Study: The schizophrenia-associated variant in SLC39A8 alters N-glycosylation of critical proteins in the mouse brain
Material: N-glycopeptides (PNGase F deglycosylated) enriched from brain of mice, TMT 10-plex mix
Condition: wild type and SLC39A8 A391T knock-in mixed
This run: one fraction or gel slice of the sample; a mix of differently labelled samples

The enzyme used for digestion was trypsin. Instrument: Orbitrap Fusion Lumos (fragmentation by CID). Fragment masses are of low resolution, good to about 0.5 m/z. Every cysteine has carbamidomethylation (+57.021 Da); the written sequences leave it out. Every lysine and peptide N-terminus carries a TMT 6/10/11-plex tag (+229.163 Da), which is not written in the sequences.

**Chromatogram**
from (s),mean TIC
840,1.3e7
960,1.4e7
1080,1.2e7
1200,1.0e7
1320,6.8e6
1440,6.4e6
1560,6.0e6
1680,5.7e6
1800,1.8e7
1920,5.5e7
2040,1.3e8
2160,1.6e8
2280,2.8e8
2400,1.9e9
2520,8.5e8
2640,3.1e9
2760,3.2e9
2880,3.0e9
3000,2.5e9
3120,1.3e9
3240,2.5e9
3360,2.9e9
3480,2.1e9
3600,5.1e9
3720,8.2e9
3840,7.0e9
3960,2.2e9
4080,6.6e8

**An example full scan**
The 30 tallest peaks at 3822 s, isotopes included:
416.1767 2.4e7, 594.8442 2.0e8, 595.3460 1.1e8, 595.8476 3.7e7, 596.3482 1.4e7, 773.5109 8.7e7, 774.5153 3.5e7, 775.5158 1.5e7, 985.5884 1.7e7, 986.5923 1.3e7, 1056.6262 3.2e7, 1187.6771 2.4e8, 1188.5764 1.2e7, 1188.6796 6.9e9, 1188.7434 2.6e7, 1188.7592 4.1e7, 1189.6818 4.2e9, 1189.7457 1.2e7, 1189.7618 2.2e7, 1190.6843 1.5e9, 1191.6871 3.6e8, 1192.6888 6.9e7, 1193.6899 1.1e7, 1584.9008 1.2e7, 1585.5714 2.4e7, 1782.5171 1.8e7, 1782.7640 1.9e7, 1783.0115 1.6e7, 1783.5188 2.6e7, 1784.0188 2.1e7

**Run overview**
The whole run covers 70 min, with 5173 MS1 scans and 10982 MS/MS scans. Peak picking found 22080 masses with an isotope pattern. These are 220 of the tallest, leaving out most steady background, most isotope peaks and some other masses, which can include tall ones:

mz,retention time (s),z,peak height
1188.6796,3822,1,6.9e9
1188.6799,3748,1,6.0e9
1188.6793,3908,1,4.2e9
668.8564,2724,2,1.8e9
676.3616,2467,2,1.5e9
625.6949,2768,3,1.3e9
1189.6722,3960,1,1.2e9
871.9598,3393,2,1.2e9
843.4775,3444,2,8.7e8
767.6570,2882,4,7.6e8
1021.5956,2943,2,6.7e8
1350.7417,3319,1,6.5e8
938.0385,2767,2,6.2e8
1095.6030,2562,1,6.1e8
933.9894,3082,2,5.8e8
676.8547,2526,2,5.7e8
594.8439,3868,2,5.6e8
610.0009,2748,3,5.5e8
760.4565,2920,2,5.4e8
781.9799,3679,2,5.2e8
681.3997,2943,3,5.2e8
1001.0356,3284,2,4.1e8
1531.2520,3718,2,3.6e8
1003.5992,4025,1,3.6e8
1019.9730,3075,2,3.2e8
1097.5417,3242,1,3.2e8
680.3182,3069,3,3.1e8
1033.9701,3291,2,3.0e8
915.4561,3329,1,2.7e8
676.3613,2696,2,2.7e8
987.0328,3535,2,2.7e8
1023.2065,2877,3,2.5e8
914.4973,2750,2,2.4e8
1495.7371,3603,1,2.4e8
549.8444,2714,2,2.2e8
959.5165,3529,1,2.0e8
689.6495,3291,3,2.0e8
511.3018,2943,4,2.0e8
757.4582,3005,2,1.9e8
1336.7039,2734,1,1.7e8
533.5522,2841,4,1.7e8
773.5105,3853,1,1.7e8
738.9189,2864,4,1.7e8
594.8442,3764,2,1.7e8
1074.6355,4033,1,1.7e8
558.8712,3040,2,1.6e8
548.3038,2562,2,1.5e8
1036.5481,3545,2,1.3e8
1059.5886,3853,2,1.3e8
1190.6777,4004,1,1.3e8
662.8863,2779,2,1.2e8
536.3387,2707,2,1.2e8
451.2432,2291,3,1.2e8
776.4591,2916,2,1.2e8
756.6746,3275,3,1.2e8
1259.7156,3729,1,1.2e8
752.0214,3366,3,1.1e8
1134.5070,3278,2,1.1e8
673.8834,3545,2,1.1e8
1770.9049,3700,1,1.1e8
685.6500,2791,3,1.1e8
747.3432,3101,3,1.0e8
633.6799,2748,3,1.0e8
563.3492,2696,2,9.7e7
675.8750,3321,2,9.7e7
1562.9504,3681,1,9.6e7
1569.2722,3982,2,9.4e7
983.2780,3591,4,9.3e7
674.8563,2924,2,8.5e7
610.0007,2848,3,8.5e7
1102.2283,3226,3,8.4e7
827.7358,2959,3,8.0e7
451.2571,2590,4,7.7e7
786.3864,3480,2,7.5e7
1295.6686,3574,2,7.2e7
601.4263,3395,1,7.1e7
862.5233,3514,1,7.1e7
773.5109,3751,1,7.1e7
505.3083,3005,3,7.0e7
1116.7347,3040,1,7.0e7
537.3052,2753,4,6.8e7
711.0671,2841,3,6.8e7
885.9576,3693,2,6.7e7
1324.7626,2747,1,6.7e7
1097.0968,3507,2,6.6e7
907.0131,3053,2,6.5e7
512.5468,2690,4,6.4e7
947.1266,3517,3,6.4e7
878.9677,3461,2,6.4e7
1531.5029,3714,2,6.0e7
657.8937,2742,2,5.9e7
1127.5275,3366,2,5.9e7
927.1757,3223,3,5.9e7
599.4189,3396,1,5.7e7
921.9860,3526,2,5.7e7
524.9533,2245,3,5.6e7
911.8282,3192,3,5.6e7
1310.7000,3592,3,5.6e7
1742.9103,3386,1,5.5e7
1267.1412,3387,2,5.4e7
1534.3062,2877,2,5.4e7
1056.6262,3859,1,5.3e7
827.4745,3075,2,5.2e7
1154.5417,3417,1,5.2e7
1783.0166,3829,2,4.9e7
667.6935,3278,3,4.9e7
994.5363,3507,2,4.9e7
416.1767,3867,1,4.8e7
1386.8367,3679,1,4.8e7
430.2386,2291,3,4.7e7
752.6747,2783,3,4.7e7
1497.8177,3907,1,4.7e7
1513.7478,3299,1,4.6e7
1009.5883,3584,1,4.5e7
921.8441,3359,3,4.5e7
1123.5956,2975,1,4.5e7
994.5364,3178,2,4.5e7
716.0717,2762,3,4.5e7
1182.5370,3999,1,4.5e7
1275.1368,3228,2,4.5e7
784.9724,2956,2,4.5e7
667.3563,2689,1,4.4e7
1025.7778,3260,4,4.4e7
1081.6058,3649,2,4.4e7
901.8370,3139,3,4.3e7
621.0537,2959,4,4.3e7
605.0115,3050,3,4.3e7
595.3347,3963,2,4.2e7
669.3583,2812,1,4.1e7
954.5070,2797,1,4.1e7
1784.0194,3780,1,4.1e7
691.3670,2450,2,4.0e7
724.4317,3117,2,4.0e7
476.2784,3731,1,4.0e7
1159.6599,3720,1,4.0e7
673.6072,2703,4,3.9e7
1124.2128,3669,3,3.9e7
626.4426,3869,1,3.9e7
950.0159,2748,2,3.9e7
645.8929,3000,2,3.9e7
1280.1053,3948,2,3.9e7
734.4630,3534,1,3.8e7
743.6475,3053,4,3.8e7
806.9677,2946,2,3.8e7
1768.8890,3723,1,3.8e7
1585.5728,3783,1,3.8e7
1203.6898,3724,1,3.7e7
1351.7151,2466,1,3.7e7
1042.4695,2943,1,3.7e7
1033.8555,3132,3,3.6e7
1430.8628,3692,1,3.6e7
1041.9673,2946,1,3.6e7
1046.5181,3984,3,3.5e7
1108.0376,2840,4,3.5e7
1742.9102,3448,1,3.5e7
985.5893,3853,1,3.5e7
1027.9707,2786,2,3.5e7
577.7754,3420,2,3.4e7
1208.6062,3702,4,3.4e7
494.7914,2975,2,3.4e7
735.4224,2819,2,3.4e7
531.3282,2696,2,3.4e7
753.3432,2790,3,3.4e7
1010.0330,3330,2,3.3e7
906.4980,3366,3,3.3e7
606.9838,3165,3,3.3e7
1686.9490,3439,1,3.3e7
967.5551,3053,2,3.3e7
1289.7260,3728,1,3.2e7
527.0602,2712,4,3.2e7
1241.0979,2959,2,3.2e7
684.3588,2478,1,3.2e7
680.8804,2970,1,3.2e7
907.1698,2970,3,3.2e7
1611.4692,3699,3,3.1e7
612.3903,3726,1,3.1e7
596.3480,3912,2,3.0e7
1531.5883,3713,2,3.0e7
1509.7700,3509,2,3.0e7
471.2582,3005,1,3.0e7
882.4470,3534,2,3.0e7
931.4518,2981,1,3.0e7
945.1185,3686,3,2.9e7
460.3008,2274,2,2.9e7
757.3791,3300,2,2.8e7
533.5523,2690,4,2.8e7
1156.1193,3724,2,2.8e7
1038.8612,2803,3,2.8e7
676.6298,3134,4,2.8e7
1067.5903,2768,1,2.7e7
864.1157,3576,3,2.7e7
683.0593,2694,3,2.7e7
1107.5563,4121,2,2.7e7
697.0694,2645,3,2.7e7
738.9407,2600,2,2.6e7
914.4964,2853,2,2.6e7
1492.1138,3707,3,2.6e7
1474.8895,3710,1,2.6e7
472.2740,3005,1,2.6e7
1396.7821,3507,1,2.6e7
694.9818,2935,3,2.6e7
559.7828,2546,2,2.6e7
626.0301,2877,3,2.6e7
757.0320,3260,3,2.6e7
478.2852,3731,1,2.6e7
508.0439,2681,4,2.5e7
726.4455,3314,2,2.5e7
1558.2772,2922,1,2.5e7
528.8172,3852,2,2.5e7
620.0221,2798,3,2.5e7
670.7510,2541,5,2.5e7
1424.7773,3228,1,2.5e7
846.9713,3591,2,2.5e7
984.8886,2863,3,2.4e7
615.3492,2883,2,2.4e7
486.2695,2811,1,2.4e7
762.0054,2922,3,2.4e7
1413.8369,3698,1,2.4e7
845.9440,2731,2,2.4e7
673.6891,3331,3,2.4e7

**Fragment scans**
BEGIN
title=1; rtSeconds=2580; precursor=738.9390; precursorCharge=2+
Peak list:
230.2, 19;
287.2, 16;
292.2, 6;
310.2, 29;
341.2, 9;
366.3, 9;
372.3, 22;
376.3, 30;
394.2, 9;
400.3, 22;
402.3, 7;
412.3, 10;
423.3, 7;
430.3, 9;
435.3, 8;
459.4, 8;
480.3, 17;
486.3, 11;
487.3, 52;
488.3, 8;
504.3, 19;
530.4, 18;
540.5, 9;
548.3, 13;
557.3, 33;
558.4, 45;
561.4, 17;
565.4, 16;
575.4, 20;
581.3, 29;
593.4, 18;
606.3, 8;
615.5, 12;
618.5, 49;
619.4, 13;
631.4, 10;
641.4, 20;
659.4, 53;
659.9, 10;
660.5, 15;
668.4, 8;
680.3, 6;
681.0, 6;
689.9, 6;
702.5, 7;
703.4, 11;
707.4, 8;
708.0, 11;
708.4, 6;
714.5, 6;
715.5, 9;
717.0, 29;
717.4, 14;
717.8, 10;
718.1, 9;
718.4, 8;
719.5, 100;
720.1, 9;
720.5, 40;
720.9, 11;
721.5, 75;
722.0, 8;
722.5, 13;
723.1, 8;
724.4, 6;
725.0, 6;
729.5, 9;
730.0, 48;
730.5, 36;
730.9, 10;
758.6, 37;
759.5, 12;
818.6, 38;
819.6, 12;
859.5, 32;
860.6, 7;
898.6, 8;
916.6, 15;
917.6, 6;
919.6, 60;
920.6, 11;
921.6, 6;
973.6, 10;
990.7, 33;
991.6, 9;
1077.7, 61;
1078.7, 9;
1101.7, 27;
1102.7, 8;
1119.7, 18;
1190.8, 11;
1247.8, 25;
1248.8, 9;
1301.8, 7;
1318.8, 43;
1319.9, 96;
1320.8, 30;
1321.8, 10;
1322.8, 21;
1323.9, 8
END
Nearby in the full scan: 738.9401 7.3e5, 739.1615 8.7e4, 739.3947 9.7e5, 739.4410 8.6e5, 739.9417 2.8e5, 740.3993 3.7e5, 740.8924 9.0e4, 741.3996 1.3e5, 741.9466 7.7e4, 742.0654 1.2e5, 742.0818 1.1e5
Candidates, best first:
* GLSATVTGGQK (firm)
Fragment matches: 287.2: b1, 372.3: a2, 376.3: y1, 400.3: b2, 459.4: a3, 487.3: b3, 488.3: b3 M+1, 504.3: y2, 530.4: a4 or y9-H2O 2+, 540.5: b4-H2O, 558.4: b4, 561.4: y3, 618.5: y4, 619.4: y4 M+1, 631.4: a5, 641.4: b5-H2O, 659.4: b5, 702.5: y5-NH3, 719.5: y5, 730.0: precursor-H2O 2+, 758.6: b6, 759.5: b6 M+1, 818.6: y6, 819.6: y6 M+1, 859.5: b7, 860.6: b7 M+1, 898.6: b8-H2O, 916.6: b8, 917.6: b8 M+1, 919.6: y7, 920.6: y7 M+1, 973.6: b9, 990.7: y8, 991.6: y8 M+1, 1077.7: y9, 1078.7: y9 M+1, 1101.7: b10, 1102.7: b10 M+1, 1190.8: y10

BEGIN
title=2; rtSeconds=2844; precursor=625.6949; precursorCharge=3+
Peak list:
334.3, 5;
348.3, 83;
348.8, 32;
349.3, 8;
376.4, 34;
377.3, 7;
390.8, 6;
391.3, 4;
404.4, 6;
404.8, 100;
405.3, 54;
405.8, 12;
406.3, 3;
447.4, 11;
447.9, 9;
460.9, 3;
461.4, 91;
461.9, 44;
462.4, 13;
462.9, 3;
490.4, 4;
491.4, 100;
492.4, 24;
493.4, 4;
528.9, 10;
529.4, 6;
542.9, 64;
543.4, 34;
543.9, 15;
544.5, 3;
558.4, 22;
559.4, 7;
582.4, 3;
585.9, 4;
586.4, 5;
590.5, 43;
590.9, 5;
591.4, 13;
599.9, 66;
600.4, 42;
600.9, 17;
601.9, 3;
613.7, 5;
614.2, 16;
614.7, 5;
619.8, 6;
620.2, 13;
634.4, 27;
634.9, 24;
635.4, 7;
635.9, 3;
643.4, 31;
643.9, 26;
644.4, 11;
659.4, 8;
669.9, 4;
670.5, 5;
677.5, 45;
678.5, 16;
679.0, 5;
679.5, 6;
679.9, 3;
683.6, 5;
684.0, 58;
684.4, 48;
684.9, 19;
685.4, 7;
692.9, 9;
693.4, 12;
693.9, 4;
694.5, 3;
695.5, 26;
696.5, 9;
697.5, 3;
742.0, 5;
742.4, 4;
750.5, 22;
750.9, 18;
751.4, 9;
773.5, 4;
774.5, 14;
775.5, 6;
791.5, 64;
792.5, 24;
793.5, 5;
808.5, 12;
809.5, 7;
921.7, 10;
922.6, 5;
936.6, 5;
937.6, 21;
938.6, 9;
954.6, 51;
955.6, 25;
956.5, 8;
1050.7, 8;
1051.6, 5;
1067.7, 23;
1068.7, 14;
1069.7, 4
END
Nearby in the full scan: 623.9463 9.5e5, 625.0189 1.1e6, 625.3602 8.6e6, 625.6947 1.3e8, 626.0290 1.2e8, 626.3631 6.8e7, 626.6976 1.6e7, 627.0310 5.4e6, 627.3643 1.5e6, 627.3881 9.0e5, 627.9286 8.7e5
Candidates, best first:
* VGTAHIIYNSVDK (firm)
Fragment matches: 348.3: b5 2+, 376.4: y1, 377.3: y1 M+1, 404.8: b6 2+, 461.4: b7 2+, 491.4: y2, 492.4: y2 M+1, 542.9: b8 2+, 558.4: b4, 559.4: b4 M+1, 590.5: y3, 599.9: b9 2+, 634.4: b10-H2O 2+, 643.4: b10 2+, 677.5: y4, 678.5: y4 M+1, 684.0: b11-H2O 2+, 692.9: b11 2+, 695.5: b5, 696.5: b5 M+1, 750.5: b12 2+, 773.5: y5-H2O, 791.5: y5, 792.5: y5 M+1, 808.5: b6, 809.5: b6 M+1, 921.7: b7, 922.6: b7 M+1, 937.6: y6-NH3, 938.6: y6-NH3 M+1, 954.6: y6, 955.6: y6 M+1, 1067.7: y7, 1068.7: y7 M+1

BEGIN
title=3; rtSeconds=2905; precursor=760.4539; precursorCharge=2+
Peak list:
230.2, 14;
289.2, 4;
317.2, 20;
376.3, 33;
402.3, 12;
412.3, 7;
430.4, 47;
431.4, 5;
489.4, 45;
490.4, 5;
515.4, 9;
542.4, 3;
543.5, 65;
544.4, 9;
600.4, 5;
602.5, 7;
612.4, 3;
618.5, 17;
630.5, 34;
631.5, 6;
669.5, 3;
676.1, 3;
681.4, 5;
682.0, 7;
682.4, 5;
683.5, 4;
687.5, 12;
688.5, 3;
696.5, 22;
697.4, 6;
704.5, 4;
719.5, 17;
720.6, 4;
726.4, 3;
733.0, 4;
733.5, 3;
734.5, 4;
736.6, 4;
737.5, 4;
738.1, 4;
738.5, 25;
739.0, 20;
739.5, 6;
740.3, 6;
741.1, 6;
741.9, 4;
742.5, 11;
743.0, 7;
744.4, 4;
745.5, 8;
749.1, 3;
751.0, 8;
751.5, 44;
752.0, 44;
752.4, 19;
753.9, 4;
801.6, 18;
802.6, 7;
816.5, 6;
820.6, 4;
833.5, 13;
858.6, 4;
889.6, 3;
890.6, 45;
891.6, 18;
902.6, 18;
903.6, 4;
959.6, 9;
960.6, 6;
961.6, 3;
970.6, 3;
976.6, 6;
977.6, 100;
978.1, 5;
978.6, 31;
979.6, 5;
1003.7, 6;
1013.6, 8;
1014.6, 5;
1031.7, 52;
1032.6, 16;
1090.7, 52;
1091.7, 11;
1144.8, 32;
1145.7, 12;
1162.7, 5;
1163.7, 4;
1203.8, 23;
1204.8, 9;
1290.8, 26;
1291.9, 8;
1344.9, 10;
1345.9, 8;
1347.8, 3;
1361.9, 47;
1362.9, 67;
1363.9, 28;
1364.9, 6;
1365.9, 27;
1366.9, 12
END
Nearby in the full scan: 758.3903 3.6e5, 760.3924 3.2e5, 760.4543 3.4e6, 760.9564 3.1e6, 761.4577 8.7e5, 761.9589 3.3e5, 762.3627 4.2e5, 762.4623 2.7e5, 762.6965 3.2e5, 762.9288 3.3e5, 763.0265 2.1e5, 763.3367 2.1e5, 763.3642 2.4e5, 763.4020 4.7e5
Candidates, best first:
* SLLSGNTELK (firm)
Fragment matches: 289.2: a1, 317.2: b1, 376.3: y1, 402.3: a2, 412.3: b2-H2O, 430.4: b2, 431.4: b2 M+1, 489.4: y2 or y7 2+, 515.4: a3, 543.5: b3, 544.4: b3 M+1, 600.4: y3-H2O, 612.4: b4-H2O, 618.5: y3, 630.5: b4, 631.5: b4 M+1, 669.5: b5-H2O, 687.5: b5, 688.5: b5 M+1, 719.5: y4, 720.6: y4 M+1, 751.5: precursor-H2O 2+, 801.6: b6, 802.6: b6 M+1, 816.5: y5-NH3, 833.5: y5, 890.6: y6, 891.6: y6 M+1, 902.6: b7, 903.6: b7 M+1, 959.6: y7-H2O, 977.6: y7, 1003.7: a8, 1013.6: b8-H2O, 1031.7: b8, 1032.6: b8 M+1, 1090.7: y8, 1091.7: y8 M+1, 1144.8: b9, 1145.7: b9 M+1, 1203.8: y9, 1204.8: y9 M+1

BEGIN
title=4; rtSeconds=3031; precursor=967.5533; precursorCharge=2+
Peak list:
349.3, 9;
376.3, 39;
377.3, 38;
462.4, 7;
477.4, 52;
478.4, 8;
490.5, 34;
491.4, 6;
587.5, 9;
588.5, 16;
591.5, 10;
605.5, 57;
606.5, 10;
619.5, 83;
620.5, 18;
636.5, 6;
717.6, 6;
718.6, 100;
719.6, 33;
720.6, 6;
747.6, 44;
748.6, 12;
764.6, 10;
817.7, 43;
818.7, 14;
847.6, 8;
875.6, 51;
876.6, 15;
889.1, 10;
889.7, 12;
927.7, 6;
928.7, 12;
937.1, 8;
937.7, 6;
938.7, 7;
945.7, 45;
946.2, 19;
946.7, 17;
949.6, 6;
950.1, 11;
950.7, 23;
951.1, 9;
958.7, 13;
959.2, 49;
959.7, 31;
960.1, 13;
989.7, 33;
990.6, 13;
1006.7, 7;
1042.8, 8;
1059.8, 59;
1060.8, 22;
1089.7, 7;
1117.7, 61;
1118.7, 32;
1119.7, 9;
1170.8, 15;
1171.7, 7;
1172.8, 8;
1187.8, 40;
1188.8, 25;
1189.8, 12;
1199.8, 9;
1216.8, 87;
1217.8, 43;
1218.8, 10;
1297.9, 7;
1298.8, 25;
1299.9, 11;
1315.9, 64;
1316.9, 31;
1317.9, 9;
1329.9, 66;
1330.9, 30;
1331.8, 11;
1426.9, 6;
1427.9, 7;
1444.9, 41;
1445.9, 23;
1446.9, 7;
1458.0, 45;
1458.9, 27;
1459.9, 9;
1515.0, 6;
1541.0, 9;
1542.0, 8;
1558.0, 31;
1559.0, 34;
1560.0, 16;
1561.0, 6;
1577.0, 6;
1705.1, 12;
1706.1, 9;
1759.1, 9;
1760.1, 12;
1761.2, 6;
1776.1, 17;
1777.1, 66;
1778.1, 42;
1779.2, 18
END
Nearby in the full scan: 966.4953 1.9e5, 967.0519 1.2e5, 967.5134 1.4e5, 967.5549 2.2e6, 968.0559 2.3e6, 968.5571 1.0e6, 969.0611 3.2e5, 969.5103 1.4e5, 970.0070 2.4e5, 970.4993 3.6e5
Candidates, best first:
* FLEQQNQVLQTK (firm)
Fragment matches: 349.3: a1, 376.3: y1, 462.4: a2, 477.4: y2, 478.4: y2 M+1, 490.5: b2, 491.4: b2 M+1, 587.5: y3-H2O, 588.5: y3-NH3, 591.5: a3, 605.5: y3, 606.5: y3 M+1, 619.5: b3, 620.5: b3 M+1, 718.6: y4, 719.6: y4 M+1, 747.6: b4, 748.6: b4 M+1, 817.7: y5, 818.7: y5 M+1, 847.6: a5, 875.6: b5, 876.6: b5 M+1, 927.7: y6-H2O, 928.7: y6-NH3, 945.7: y6, 958.7: precursor-H2O 2+, 989.7: b6, 990.6: b6 M+1, 1042.8: y7-NH3, 1059.8: y7, 1060.8: y7 M+1, 1089.7: a7, 1117.7: b7, 1118.7: b7 M+1, 1170.8: y8-NH3, 1171.7: y8-NH3 M+1, 1187.8: y8, 1188.8: y8 M+1, 1199.8: b8-NH3, 1216.8: b8, 1217.8: b8 M+1, 1297.9: y9-H2O, 1298.8: y9-NH3, 1299.9: y9-NH3 M+1, 1315.9: y9, 1316.9: y9 M+1, 1329.9: b9, 1330.9: b9 M+1, 1426.9: y10-H2O, 1427.9: y10-NH3, 1444.9: y10, 1445.9: y10 M+1, 1458.0: b10, 1458.9: b10 M+1, 1541.0: b11-H2O or y11-NH3, 1558.0: y11, 1559.0: b11, 1560.0: b11 M+1

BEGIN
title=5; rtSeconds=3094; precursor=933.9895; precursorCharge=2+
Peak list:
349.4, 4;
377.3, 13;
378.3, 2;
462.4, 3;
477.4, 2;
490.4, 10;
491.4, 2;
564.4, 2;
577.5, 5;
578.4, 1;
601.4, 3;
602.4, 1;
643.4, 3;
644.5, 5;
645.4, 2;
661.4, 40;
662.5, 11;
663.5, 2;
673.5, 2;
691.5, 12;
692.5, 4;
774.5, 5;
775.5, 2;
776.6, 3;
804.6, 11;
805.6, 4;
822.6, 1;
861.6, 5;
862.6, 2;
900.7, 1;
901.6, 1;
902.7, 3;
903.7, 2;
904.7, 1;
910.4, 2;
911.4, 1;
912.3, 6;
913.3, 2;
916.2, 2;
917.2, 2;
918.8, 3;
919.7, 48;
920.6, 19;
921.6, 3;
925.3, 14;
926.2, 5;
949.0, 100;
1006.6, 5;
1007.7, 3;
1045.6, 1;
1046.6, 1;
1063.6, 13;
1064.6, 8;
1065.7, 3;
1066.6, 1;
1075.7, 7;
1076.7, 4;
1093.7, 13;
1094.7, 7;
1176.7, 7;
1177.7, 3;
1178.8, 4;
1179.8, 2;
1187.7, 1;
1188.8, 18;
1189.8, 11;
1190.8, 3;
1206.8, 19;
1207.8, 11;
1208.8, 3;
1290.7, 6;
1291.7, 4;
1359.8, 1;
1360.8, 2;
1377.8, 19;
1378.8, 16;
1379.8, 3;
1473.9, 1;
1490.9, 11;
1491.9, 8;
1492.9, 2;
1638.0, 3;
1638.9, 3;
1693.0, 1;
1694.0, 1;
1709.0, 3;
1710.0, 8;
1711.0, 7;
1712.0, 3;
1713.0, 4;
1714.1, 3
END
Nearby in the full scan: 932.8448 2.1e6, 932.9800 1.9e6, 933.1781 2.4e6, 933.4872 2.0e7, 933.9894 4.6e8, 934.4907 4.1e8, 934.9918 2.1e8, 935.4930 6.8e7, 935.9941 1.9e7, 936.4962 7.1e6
Candidates, best first:
* FISNIDSSIPSGSTGR (firm)
Fragment matches: 349.4: a1, 377.3: b1, 378.3: b1 M+1, 462.4: a2, 477.4: y5, 490.4: b2, 491.4: b2 M+1, 564.4: y6, 577.5: b3, 578.4: b3 M+1, 643.4: y7-H2O, 644.5: y7-NH3, 645.4: y7-NH3 M+1, 661.4: y7, 662.5: y7 M+1, 673.5: b4-H2O, 691.5: b4, 692.5: b4 M+1, 774.5: y8, 775.5: y8 M+1, 776.6: a5, 804.6: b5, 805.6: b5 M+1, 861.6: y9, 862.6: y9 M+1, 901.6: b6-H2O, 902.7: b6-NH3, 919.7: b6, 920.6: b6 M+1, 925.3: precursor-H2O 2+, 1006.6: b7, 1007.7: b7 M+1, 1063.6: y11, 1064.6: y11 M+1, 1075.7: b8-H2O, 1093.7: b8, 1094.7: b8 M+1, 1176.7: y12, 1177.7: y12 M+1, 1178.8: a9, 1188.8: b9-H2O, 1206.8: b9, 1207.8: b9 M+1, 1290.7: y13, 1291.7: y13 M+1, 1359.8: y14-H2O, 1377.8: y14, 1378.8: y14 M+1, 1490.9: y15, 1491.9: y15 M+1, 1693.0: b15, 1694.0: b15 M+1

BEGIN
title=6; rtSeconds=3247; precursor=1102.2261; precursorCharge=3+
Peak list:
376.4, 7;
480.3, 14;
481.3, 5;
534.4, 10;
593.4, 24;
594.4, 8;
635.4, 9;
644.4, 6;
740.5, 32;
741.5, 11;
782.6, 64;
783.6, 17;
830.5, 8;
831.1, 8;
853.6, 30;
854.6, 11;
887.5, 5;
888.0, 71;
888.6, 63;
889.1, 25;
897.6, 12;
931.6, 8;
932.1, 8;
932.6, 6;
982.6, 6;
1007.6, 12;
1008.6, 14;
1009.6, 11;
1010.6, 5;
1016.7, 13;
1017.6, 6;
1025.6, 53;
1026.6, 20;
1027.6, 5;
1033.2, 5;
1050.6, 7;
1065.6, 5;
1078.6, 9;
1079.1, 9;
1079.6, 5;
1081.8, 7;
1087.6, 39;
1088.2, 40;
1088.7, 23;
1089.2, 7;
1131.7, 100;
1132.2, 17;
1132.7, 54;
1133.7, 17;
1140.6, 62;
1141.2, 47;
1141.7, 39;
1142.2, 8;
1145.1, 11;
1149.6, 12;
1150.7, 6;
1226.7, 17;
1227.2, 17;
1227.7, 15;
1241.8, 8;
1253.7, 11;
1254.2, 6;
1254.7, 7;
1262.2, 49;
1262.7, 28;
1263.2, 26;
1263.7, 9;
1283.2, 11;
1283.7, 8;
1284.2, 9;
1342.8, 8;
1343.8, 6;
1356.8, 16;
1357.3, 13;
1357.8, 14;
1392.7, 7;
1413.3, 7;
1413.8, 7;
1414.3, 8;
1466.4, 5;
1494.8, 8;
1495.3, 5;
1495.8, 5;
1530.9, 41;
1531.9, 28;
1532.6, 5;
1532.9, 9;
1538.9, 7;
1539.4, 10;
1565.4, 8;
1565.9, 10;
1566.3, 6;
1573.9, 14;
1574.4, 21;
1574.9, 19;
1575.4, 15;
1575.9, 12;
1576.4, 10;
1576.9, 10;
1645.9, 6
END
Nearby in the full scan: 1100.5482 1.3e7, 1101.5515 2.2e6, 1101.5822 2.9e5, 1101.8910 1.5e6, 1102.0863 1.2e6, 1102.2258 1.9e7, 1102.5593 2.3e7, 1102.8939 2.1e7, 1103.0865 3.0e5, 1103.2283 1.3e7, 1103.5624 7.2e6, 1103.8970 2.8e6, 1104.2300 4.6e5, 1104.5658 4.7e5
Candidates, best first:
* SYIFIYDGNKN[Deamidated]STTTDQN[Deamidated]FTSAK (good)
Fragment matches: 376.4: y1, 480.3: b2, 481.3: b2 M+1, 534.4: y3, 593.4: b3, 594.4: b3 M+1, 635.4: y4, 740.5: b4, 741.5: b4 M+1, 782.6: y5, 783.6: y5 M+1, 830.5: b10 2+, 853.6: b5, 854.6: b5 M+1, 888.0: b11 2+, 897.6: y6, 931.6: b12 2+, 1007.6: y7-H2O, 1008.6: y7-NH3, 1009.6: y7-NH3 M+1, 1016.7: b6, 1017.6: b6 M+1, 1025.6: y7, 1026.6: y7 M+1, 1078.6: y16-H2O 2+, 1087.6: y16 2+, 1131.7: b7, 1140.6: y8, 1145.1: y17 2+, 1226.7: y18 2+, 1241.8: y9, 1262.2: b18 2+, 1283.2: y19 2+, 1342.8: y10, 1343.8: y10 M+1, 1356.8: y20 2+, 1413.3: y21 2+, 1494.8: y22 2+, 1530.9: y12, 1531.9: y12 M+1, 1645.9: y13

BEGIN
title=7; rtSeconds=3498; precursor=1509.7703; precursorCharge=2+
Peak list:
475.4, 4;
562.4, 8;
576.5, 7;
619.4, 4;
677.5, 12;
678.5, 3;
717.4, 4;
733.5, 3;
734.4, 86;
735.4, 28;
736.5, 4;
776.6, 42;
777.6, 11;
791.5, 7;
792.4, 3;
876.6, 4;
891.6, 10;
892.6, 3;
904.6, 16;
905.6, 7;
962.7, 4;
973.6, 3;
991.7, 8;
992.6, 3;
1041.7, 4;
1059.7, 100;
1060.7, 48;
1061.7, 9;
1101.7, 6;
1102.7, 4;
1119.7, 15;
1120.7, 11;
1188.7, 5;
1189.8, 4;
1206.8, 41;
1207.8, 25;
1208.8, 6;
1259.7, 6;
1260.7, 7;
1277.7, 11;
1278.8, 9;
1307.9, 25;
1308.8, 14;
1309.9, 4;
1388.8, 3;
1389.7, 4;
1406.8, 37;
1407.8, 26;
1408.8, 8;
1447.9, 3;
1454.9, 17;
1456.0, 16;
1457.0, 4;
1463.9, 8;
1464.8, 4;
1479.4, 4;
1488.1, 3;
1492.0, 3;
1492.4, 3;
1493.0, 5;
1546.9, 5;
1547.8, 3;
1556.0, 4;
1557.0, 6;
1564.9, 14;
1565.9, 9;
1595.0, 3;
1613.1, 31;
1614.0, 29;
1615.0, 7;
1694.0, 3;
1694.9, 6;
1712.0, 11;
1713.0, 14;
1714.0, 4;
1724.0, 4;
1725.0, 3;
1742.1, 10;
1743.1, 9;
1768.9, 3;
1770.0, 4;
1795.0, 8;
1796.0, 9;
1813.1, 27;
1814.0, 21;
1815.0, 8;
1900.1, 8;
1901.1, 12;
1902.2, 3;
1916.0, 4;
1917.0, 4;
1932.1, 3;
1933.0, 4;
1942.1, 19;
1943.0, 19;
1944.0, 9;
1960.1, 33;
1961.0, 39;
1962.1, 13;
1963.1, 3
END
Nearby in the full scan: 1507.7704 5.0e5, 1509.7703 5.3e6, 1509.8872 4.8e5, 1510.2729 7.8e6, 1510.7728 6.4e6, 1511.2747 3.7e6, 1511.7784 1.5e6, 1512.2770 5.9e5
Candidates, best first:
* NAFGDGLSQSAEGTFTFPADVTTVK (firm)
Fragment matches: 475.4: y2, 562.4: b3, 576.5: y3, 619.4: b4, 677.5: y4, 678.5: y4 M+1, 717.4: b5-NH3, 734.4: b5, 735.4: b5 M+1, 776.6: y5, 777.6: y5 M+1, 791.5: b6, 792.4: b6 M+1, 876.6: a7, 891.6: y6, 892.6: y6 M+1, 904.6: b7, 905.6: b7 M+1, 962.7: y7, 973.6: b8-H2O, 991.7: b8, 992.6: b8 M+1, 1041.7: y8-H2O, 1059.7: y8, 1060.7: y8 M+1, 1101.7: b9-H2O, 1119.7: b9, 1120.7: b9 M+1, 1188.7: b10-H2O, 1206.8: y9, 1207.8: y9 M+1, 1259.7: b11-H2O, 1260.7: b11-NH3, 1277.7: b11, 1278.8: b11 M+1, 1307.9: y10, 1308.8: y10 M+1, 1388.8: b12-H2O, 1389.7: b12-NH3, 1406.8: b12, 1407.8: b12 M+1, 1454.9: y11, 1456.0: y11 M+1, 1463.9: b13, 1464.8: b13 M+1, 1546.9: b14-H2O, 1556.0: y12, 1564.9: b14, 1565.9: b14 M+1, 1595.0: y13-H2O, 1613.1: y13, 1614.0: y13 M+1, 1694.0: b15-H2O, 1694.9: b15-NH3, 1712.0: b15, 1713.0: b15 M+1, 1724.0: y14-H2O, 1742.1: y14, 1743.1: y14 M+1, 1795.0: y15-H2O or b16-H2O, 1813.1: y15, 1814.0: y15 M+1, 1900.1: y16, 1932.1: a17, 1942.1: b17-H2O, 1960.1: b17, 1961.0: b17 M+1

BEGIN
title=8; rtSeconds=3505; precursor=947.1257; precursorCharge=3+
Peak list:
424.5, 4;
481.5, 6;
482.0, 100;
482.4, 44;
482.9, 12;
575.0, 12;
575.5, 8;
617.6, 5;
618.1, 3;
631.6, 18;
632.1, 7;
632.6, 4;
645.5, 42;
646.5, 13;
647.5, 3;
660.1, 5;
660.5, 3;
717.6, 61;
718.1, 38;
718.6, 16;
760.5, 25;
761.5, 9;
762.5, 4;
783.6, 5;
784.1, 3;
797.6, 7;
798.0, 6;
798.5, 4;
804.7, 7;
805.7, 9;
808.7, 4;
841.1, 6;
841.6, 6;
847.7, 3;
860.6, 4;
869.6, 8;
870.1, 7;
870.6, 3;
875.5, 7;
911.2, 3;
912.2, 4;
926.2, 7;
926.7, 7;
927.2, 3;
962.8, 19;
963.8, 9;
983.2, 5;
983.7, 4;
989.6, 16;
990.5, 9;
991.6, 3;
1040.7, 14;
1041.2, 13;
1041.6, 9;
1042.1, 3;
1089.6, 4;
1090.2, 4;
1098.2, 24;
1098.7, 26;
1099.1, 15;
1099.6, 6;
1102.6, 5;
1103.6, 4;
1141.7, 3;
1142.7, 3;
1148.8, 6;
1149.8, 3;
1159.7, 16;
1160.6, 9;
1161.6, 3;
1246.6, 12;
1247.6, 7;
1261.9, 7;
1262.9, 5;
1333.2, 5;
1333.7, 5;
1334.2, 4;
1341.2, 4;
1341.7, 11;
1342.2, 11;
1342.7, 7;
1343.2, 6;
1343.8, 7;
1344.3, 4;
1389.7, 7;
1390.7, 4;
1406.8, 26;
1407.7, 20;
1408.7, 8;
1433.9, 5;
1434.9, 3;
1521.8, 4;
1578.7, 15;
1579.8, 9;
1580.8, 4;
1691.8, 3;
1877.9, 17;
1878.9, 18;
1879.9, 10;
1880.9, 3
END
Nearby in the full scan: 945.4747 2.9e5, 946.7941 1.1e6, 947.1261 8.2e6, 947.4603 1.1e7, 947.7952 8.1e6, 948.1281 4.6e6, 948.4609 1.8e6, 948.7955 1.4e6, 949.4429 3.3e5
Candidates, best first:
* FKLDWLGN[Deamidated]CSGLNDDSYGYR (firm)
Fragment matches: 424.5: b3 2+, 482.0: b4 2+, 575.0: b5 2+, 631.6: b6 2+, 645.5: y5, 646.5: y5 M+1, 660.1: b7 2+, 717.6: b8 2+ or b2-NH3, 760.5: y6, 797.6: b9 2+, 841.1: b10 2+, 847.7: b3, 869.6: b11 2+, 875.5: y7, 926.2: b12 2+, 962.8: b4, 963.8: b4 M+1, 983.2: b13 2+, 989.6: y8, 990.5: y8 M+1, 1040.7: b14 2+, 1098.2: b15 2+, 1102.6: y9, 1103.6: y9 M+1, 1142.7: y10-NH3, 1148.8: b5, 1149.8: b5 M+1, 1159.7: y10, 1160.6: y10 M+1, 1246.6: y11, 1247.6: y11 M+1, 1261.9: b6, 1262.9: b6 M+1, 1333.2: b19 2+, 1389.7: y12-NH3, 1390.7: y12-NH3 M+1, 1406.8: y12, 1407.7: y12 M+1, 1433.9: b8, 1434.9: b8 M+1, 1521.8: y13, 1578.7: y14, 1579.8: y14 M+1, 1691.8: y15, 1877.9: y16, 1878.9: y16 M+1

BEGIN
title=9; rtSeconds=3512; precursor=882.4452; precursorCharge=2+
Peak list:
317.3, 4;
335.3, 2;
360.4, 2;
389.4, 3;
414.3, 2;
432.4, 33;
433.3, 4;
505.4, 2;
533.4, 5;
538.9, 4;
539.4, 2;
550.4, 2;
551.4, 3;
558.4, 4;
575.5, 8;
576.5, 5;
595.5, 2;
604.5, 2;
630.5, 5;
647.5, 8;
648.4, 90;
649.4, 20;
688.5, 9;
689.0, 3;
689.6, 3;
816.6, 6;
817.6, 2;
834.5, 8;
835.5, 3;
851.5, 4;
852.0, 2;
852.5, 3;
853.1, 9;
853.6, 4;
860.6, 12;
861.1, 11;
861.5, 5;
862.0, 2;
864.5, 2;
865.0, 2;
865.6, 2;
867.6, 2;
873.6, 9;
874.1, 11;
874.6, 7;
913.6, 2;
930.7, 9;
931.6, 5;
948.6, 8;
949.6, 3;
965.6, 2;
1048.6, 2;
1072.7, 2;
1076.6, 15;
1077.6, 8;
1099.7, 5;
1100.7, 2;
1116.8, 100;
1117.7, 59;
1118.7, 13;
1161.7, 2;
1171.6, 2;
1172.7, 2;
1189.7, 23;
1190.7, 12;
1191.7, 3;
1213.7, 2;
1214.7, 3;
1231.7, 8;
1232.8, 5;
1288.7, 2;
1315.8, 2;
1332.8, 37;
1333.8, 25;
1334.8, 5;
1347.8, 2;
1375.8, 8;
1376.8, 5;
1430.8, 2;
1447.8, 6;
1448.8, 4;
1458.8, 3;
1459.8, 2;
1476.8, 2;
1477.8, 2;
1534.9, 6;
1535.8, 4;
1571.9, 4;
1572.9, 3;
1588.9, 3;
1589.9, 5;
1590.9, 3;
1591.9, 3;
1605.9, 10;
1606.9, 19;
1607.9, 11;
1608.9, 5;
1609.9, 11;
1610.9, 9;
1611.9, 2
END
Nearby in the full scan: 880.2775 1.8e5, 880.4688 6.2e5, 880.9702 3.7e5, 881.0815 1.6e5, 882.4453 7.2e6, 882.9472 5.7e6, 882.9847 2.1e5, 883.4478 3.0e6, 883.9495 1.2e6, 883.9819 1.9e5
Candidates, best first:
* SN[Deamidated]TDWNQLWTLR (firm)
Fragment matches: 317.3: b1, 389.4: y3, 414.3: b2-H2O, 432.4: b2, 433.3: b2 M+1, 505.4: a3, 533.4: b3, 558.4: y4-NH3, 575.5: y4, 630.5: b4-H2O, 648.4: b4, 649.4: b4 M+1, 688.5: y5, 816.6: y6, 834.5: b5, 835.5: b5 M+1, 873.6: precursor-H2O 2+, 913.6: y7-NH3, 930.7: y7, 948.6: b6, 949.6: b6 M+1, 1076.6: b7, 1077.6: b7 M+1, 1099.7: y8-NH3, 1100.7: y8-NH3 M+1, 1116.8: y8, 1117.7: y8 M+1, 1161.7: a8, 1172.7: b8-NH3, 1189.7: b8, 1190.7: b8 M+1, 1213.7: y9-H2O, 1214.7: y9-NH3, 1231.7: y9, 1232.8: y9 M+1, 1315.8: y10-NH3, 1332.8: y10, 1333.8: y10 M+1, 1347.8: a9, 1375.8: b9, 1376.8: b9 M+1, 1430.8: y11-NH3, 1447.8: y11, 1458.8: b10-H2O, 1476.8: b10, 1477.8: b10 M+1, 1571.9: b11-H2O, 1589.9: b11, 1590.9: b11 M+1

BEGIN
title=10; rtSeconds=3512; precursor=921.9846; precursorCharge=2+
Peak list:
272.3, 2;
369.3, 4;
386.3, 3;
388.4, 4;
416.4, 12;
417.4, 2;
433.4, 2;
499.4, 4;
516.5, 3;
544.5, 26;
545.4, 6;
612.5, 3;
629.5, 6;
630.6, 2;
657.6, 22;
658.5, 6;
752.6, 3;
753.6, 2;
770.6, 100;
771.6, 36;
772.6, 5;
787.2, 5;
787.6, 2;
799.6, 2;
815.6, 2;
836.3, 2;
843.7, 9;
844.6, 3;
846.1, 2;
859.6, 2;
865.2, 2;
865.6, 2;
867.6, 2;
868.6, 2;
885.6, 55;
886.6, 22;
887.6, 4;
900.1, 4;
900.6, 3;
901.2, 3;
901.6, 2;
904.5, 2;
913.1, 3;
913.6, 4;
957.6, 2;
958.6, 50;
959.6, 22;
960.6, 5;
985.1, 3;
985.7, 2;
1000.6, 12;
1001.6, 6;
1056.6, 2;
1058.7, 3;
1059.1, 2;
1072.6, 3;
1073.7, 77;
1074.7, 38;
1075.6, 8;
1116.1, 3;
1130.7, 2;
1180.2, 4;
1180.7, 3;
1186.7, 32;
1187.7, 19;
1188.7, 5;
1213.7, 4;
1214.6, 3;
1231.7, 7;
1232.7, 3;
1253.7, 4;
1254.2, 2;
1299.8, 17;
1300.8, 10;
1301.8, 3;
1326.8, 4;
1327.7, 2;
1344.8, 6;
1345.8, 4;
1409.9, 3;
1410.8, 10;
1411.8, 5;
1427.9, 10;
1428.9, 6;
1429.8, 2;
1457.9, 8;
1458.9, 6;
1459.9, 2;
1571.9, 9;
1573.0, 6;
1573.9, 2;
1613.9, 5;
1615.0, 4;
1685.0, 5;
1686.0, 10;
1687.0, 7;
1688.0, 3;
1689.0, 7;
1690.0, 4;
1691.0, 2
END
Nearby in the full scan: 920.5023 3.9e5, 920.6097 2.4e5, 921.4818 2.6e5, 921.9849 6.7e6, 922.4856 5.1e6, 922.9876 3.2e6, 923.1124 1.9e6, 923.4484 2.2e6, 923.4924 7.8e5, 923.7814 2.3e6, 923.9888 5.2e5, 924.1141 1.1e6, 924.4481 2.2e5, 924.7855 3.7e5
Candidates, best first:
* WQIWDN[Deamidated]GTIINPR (firm)
Fragment matches: 272.3: y2, 369.3: y3-NH3, 386.3: y3, 388.4: a1, 416.4: b1, 417.4: b1 M+1, 499.4: y4, 516.5: a2, 544.5: b2, 545.4: b2 M+1, 612.5: y5, 629.5: a3, 657.6: b3, 658.5: b3 M+1, 752.6: y7-H2O, 770.6: y7, 771.6: y7 M+1, 843.7: b4, 844.6: b4 M+1, 867.6: y8-H2O, 868.6: y8-NH3, 885.6: y8, 886.6: y8 M+1, 913.1: precursor-H2O 2+, 958.6: b5, 959.6: b5 M+1, 1000.6: y9, 1001.6: y9 M+1, 1056.6: b6-NH3, 1073.7: b6, 1074.7: b6 M+1, 1130.7: b7, 1186.7: y10, 1187.7: y10 M+1, 1213.7: b8-H2O, 1231.7: b8, 1232.7: b8 M+1, 1299.8: y11, 1300.8: y11 M+1, 1326.8: b9-H2O, 1344.8: b9, 1345.8: b9 M+1, 1409.9: y12-H2O, 1410.8: y12-NH3, 1411.8: y12-NH3 M+1, 1427.9: y12, 1428.9: y12 M+1, 1457.9: b10, 1458.9: b10 M+1, 1571.9: b11, 1573.0: b11 M+1

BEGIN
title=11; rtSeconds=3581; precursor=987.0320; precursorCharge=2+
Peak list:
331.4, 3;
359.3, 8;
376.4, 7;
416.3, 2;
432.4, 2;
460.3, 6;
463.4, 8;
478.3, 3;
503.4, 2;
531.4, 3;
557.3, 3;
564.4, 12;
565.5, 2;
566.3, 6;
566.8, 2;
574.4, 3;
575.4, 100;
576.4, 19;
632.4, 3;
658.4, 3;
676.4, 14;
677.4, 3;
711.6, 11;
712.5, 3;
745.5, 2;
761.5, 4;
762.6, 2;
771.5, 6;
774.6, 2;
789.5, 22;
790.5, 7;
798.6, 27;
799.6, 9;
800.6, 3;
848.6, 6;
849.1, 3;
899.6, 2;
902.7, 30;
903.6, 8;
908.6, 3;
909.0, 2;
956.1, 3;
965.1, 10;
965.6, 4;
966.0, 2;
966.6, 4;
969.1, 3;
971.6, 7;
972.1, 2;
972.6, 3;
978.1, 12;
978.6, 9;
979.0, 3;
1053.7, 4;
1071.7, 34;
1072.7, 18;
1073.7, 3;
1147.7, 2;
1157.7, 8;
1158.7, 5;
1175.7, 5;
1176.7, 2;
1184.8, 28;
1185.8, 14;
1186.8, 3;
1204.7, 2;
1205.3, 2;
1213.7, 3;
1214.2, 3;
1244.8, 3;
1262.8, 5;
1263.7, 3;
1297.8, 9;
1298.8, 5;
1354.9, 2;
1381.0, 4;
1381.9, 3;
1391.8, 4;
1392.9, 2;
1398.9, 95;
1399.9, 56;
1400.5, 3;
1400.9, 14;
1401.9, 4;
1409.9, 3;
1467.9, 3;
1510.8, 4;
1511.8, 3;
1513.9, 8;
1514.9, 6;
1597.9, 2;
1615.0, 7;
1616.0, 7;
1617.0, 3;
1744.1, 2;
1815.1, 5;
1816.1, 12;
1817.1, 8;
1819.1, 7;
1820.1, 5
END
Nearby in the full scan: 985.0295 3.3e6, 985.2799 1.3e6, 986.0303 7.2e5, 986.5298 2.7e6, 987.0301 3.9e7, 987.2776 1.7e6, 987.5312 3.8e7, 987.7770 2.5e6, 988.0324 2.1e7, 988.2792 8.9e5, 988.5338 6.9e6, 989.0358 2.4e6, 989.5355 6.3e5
Candidates, best first:
* ETN[Deamidated]TILSWSFTSK (firm)
Fragment matches: 331.4: a1, 359.3: b1, 376.4: y1, 432.4: a2, 460.3: b2, 463.4: y2, 557.3: b3-H2O, 564.4: y3, 565.5: y3 M+1, 575.4: b3, 576.4: b3 M+1, 658.4: b4-H2O, 676.4: b4, 677.4: b4 M+1, 711.6: y4, 712.5: y4 M+1, 761.5: a5, 771.5: b5-H2O, 789.5: b5, 790.5: b5 M+1, 798.6: y5, 799.6: y5 M+1, 902.7: b6, 903.6: b6 M+1, 971.6: b7-H2O, 978.1: precursor-H2O 2+, 1053.7: y7-H2O, 1071.7: y7, 1072.7: y7 M+1, 1147.7: a8, 1157.7: b8-H2O, 1175.7: b8, 1176.7: b8 M+1, 1184.8: y8, 1185.8: y8 M+1, 1244.8: b9-H2O, 1262.8: b9, 1263.7: b9 M+1, 1297.8: y9, 1298.8: y9 M+1, 1381.0: y10-H2O, 1391.8: b10-H2O, 1398.9: y10, 1399.9: y10 M+1, 1409.9: b10, 1510.8: b11, 1511.8: b11 M+1, 1513.9: y11, 1514.9: y11 M+1, 1615.0: y12, 1616.0: y12 M+1

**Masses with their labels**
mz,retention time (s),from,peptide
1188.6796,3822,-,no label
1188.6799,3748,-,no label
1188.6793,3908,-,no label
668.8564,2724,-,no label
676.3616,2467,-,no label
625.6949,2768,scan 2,VGTAHIIYNSVDK
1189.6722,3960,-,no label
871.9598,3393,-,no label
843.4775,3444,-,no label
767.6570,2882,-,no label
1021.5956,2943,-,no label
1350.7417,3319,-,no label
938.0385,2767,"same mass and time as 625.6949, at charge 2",VGTAHIIYNSVDK
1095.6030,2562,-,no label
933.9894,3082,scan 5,FISNIDSSIPSGSTGR
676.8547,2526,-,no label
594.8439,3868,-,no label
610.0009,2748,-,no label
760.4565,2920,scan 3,SLLSGNTELK
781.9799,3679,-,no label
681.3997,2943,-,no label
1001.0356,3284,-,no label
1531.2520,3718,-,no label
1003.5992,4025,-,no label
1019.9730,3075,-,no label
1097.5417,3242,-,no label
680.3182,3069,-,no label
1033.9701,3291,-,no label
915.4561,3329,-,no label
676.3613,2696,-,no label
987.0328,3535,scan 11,ETN[Deamidated]TILSWSFTSK
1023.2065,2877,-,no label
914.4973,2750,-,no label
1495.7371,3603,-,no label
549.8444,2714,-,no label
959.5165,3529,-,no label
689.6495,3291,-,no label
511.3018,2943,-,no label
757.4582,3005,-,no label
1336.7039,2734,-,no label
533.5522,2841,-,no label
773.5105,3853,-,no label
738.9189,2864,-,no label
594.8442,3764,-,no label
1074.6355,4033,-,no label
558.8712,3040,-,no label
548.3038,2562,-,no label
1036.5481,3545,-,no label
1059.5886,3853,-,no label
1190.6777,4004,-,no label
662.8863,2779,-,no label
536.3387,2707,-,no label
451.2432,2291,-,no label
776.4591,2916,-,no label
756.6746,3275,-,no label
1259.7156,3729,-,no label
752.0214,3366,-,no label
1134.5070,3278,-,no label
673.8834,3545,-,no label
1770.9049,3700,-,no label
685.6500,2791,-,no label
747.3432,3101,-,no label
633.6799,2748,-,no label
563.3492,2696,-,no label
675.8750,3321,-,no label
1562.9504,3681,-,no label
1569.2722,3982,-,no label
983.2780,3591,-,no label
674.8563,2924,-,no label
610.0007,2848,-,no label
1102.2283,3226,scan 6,SYIFIYDGNKN[Deamidated]STTTDQN[Deamidated]FTSAK
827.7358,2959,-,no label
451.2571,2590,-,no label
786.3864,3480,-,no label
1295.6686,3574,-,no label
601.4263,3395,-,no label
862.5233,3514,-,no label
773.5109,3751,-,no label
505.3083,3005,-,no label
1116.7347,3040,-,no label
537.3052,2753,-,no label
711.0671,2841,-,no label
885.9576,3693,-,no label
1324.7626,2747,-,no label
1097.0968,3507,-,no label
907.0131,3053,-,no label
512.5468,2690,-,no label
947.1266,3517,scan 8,FKLDWLGN[Deamidated]CSGLNDDSYGYR
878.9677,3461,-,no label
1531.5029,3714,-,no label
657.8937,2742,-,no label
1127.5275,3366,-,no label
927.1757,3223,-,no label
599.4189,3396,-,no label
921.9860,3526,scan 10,WQIWDN[Deamidated]GTIINPR
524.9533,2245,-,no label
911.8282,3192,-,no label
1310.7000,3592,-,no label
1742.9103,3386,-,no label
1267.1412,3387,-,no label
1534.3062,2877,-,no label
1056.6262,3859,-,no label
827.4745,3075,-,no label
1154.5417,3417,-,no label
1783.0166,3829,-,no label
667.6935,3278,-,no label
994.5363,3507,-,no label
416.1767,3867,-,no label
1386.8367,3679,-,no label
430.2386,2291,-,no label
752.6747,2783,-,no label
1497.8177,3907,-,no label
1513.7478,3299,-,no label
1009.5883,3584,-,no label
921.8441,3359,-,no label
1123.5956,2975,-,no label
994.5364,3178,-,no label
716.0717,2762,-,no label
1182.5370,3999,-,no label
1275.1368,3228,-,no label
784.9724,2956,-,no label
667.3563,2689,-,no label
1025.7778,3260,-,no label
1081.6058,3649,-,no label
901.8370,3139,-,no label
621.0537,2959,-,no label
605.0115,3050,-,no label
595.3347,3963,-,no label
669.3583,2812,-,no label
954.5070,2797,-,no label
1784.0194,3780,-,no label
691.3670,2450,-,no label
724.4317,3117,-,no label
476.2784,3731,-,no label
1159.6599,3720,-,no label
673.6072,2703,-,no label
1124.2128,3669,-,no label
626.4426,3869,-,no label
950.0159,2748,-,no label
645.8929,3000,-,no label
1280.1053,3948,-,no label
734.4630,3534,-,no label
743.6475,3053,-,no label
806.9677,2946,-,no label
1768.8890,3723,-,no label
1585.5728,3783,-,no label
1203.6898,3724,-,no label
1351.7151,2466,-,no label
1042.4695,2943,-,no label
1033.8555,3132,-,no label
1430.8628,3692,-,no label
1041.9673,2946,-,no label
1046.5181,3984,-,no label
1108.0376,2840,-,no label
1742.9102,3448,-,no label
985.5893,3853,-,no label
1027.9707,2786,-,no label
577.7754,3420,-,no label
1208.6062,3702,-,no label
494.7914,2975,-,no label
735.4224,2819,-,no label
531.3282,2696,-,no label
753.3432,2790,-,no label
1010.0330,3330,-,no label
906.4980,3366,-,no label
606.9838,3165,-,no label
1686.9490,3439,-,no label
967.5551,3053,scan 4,FLEQQNQVLQTK
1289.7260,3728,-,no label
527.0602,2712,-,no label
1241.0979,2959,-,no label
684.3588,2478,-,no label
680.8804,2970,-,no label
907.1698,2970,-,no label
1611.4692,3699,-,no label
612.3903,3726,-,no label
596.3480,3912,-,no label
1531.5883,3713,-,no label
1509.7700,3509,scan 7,NAFGDGLSQSAEGTFTFPADVTTVK
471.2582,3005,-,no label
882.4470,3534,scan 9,SN[Deamidated]TDWNQLWTLR
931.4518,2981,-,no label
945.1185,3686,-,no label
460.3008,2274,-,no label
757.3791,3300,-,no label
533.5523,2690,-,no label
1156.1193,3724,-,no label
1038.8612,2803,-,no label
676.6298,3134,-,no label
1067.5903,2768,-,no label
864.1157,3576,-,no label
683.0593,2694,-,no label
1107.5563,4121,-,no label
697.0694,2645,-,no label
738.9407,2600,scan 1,GLSATVTGGQK
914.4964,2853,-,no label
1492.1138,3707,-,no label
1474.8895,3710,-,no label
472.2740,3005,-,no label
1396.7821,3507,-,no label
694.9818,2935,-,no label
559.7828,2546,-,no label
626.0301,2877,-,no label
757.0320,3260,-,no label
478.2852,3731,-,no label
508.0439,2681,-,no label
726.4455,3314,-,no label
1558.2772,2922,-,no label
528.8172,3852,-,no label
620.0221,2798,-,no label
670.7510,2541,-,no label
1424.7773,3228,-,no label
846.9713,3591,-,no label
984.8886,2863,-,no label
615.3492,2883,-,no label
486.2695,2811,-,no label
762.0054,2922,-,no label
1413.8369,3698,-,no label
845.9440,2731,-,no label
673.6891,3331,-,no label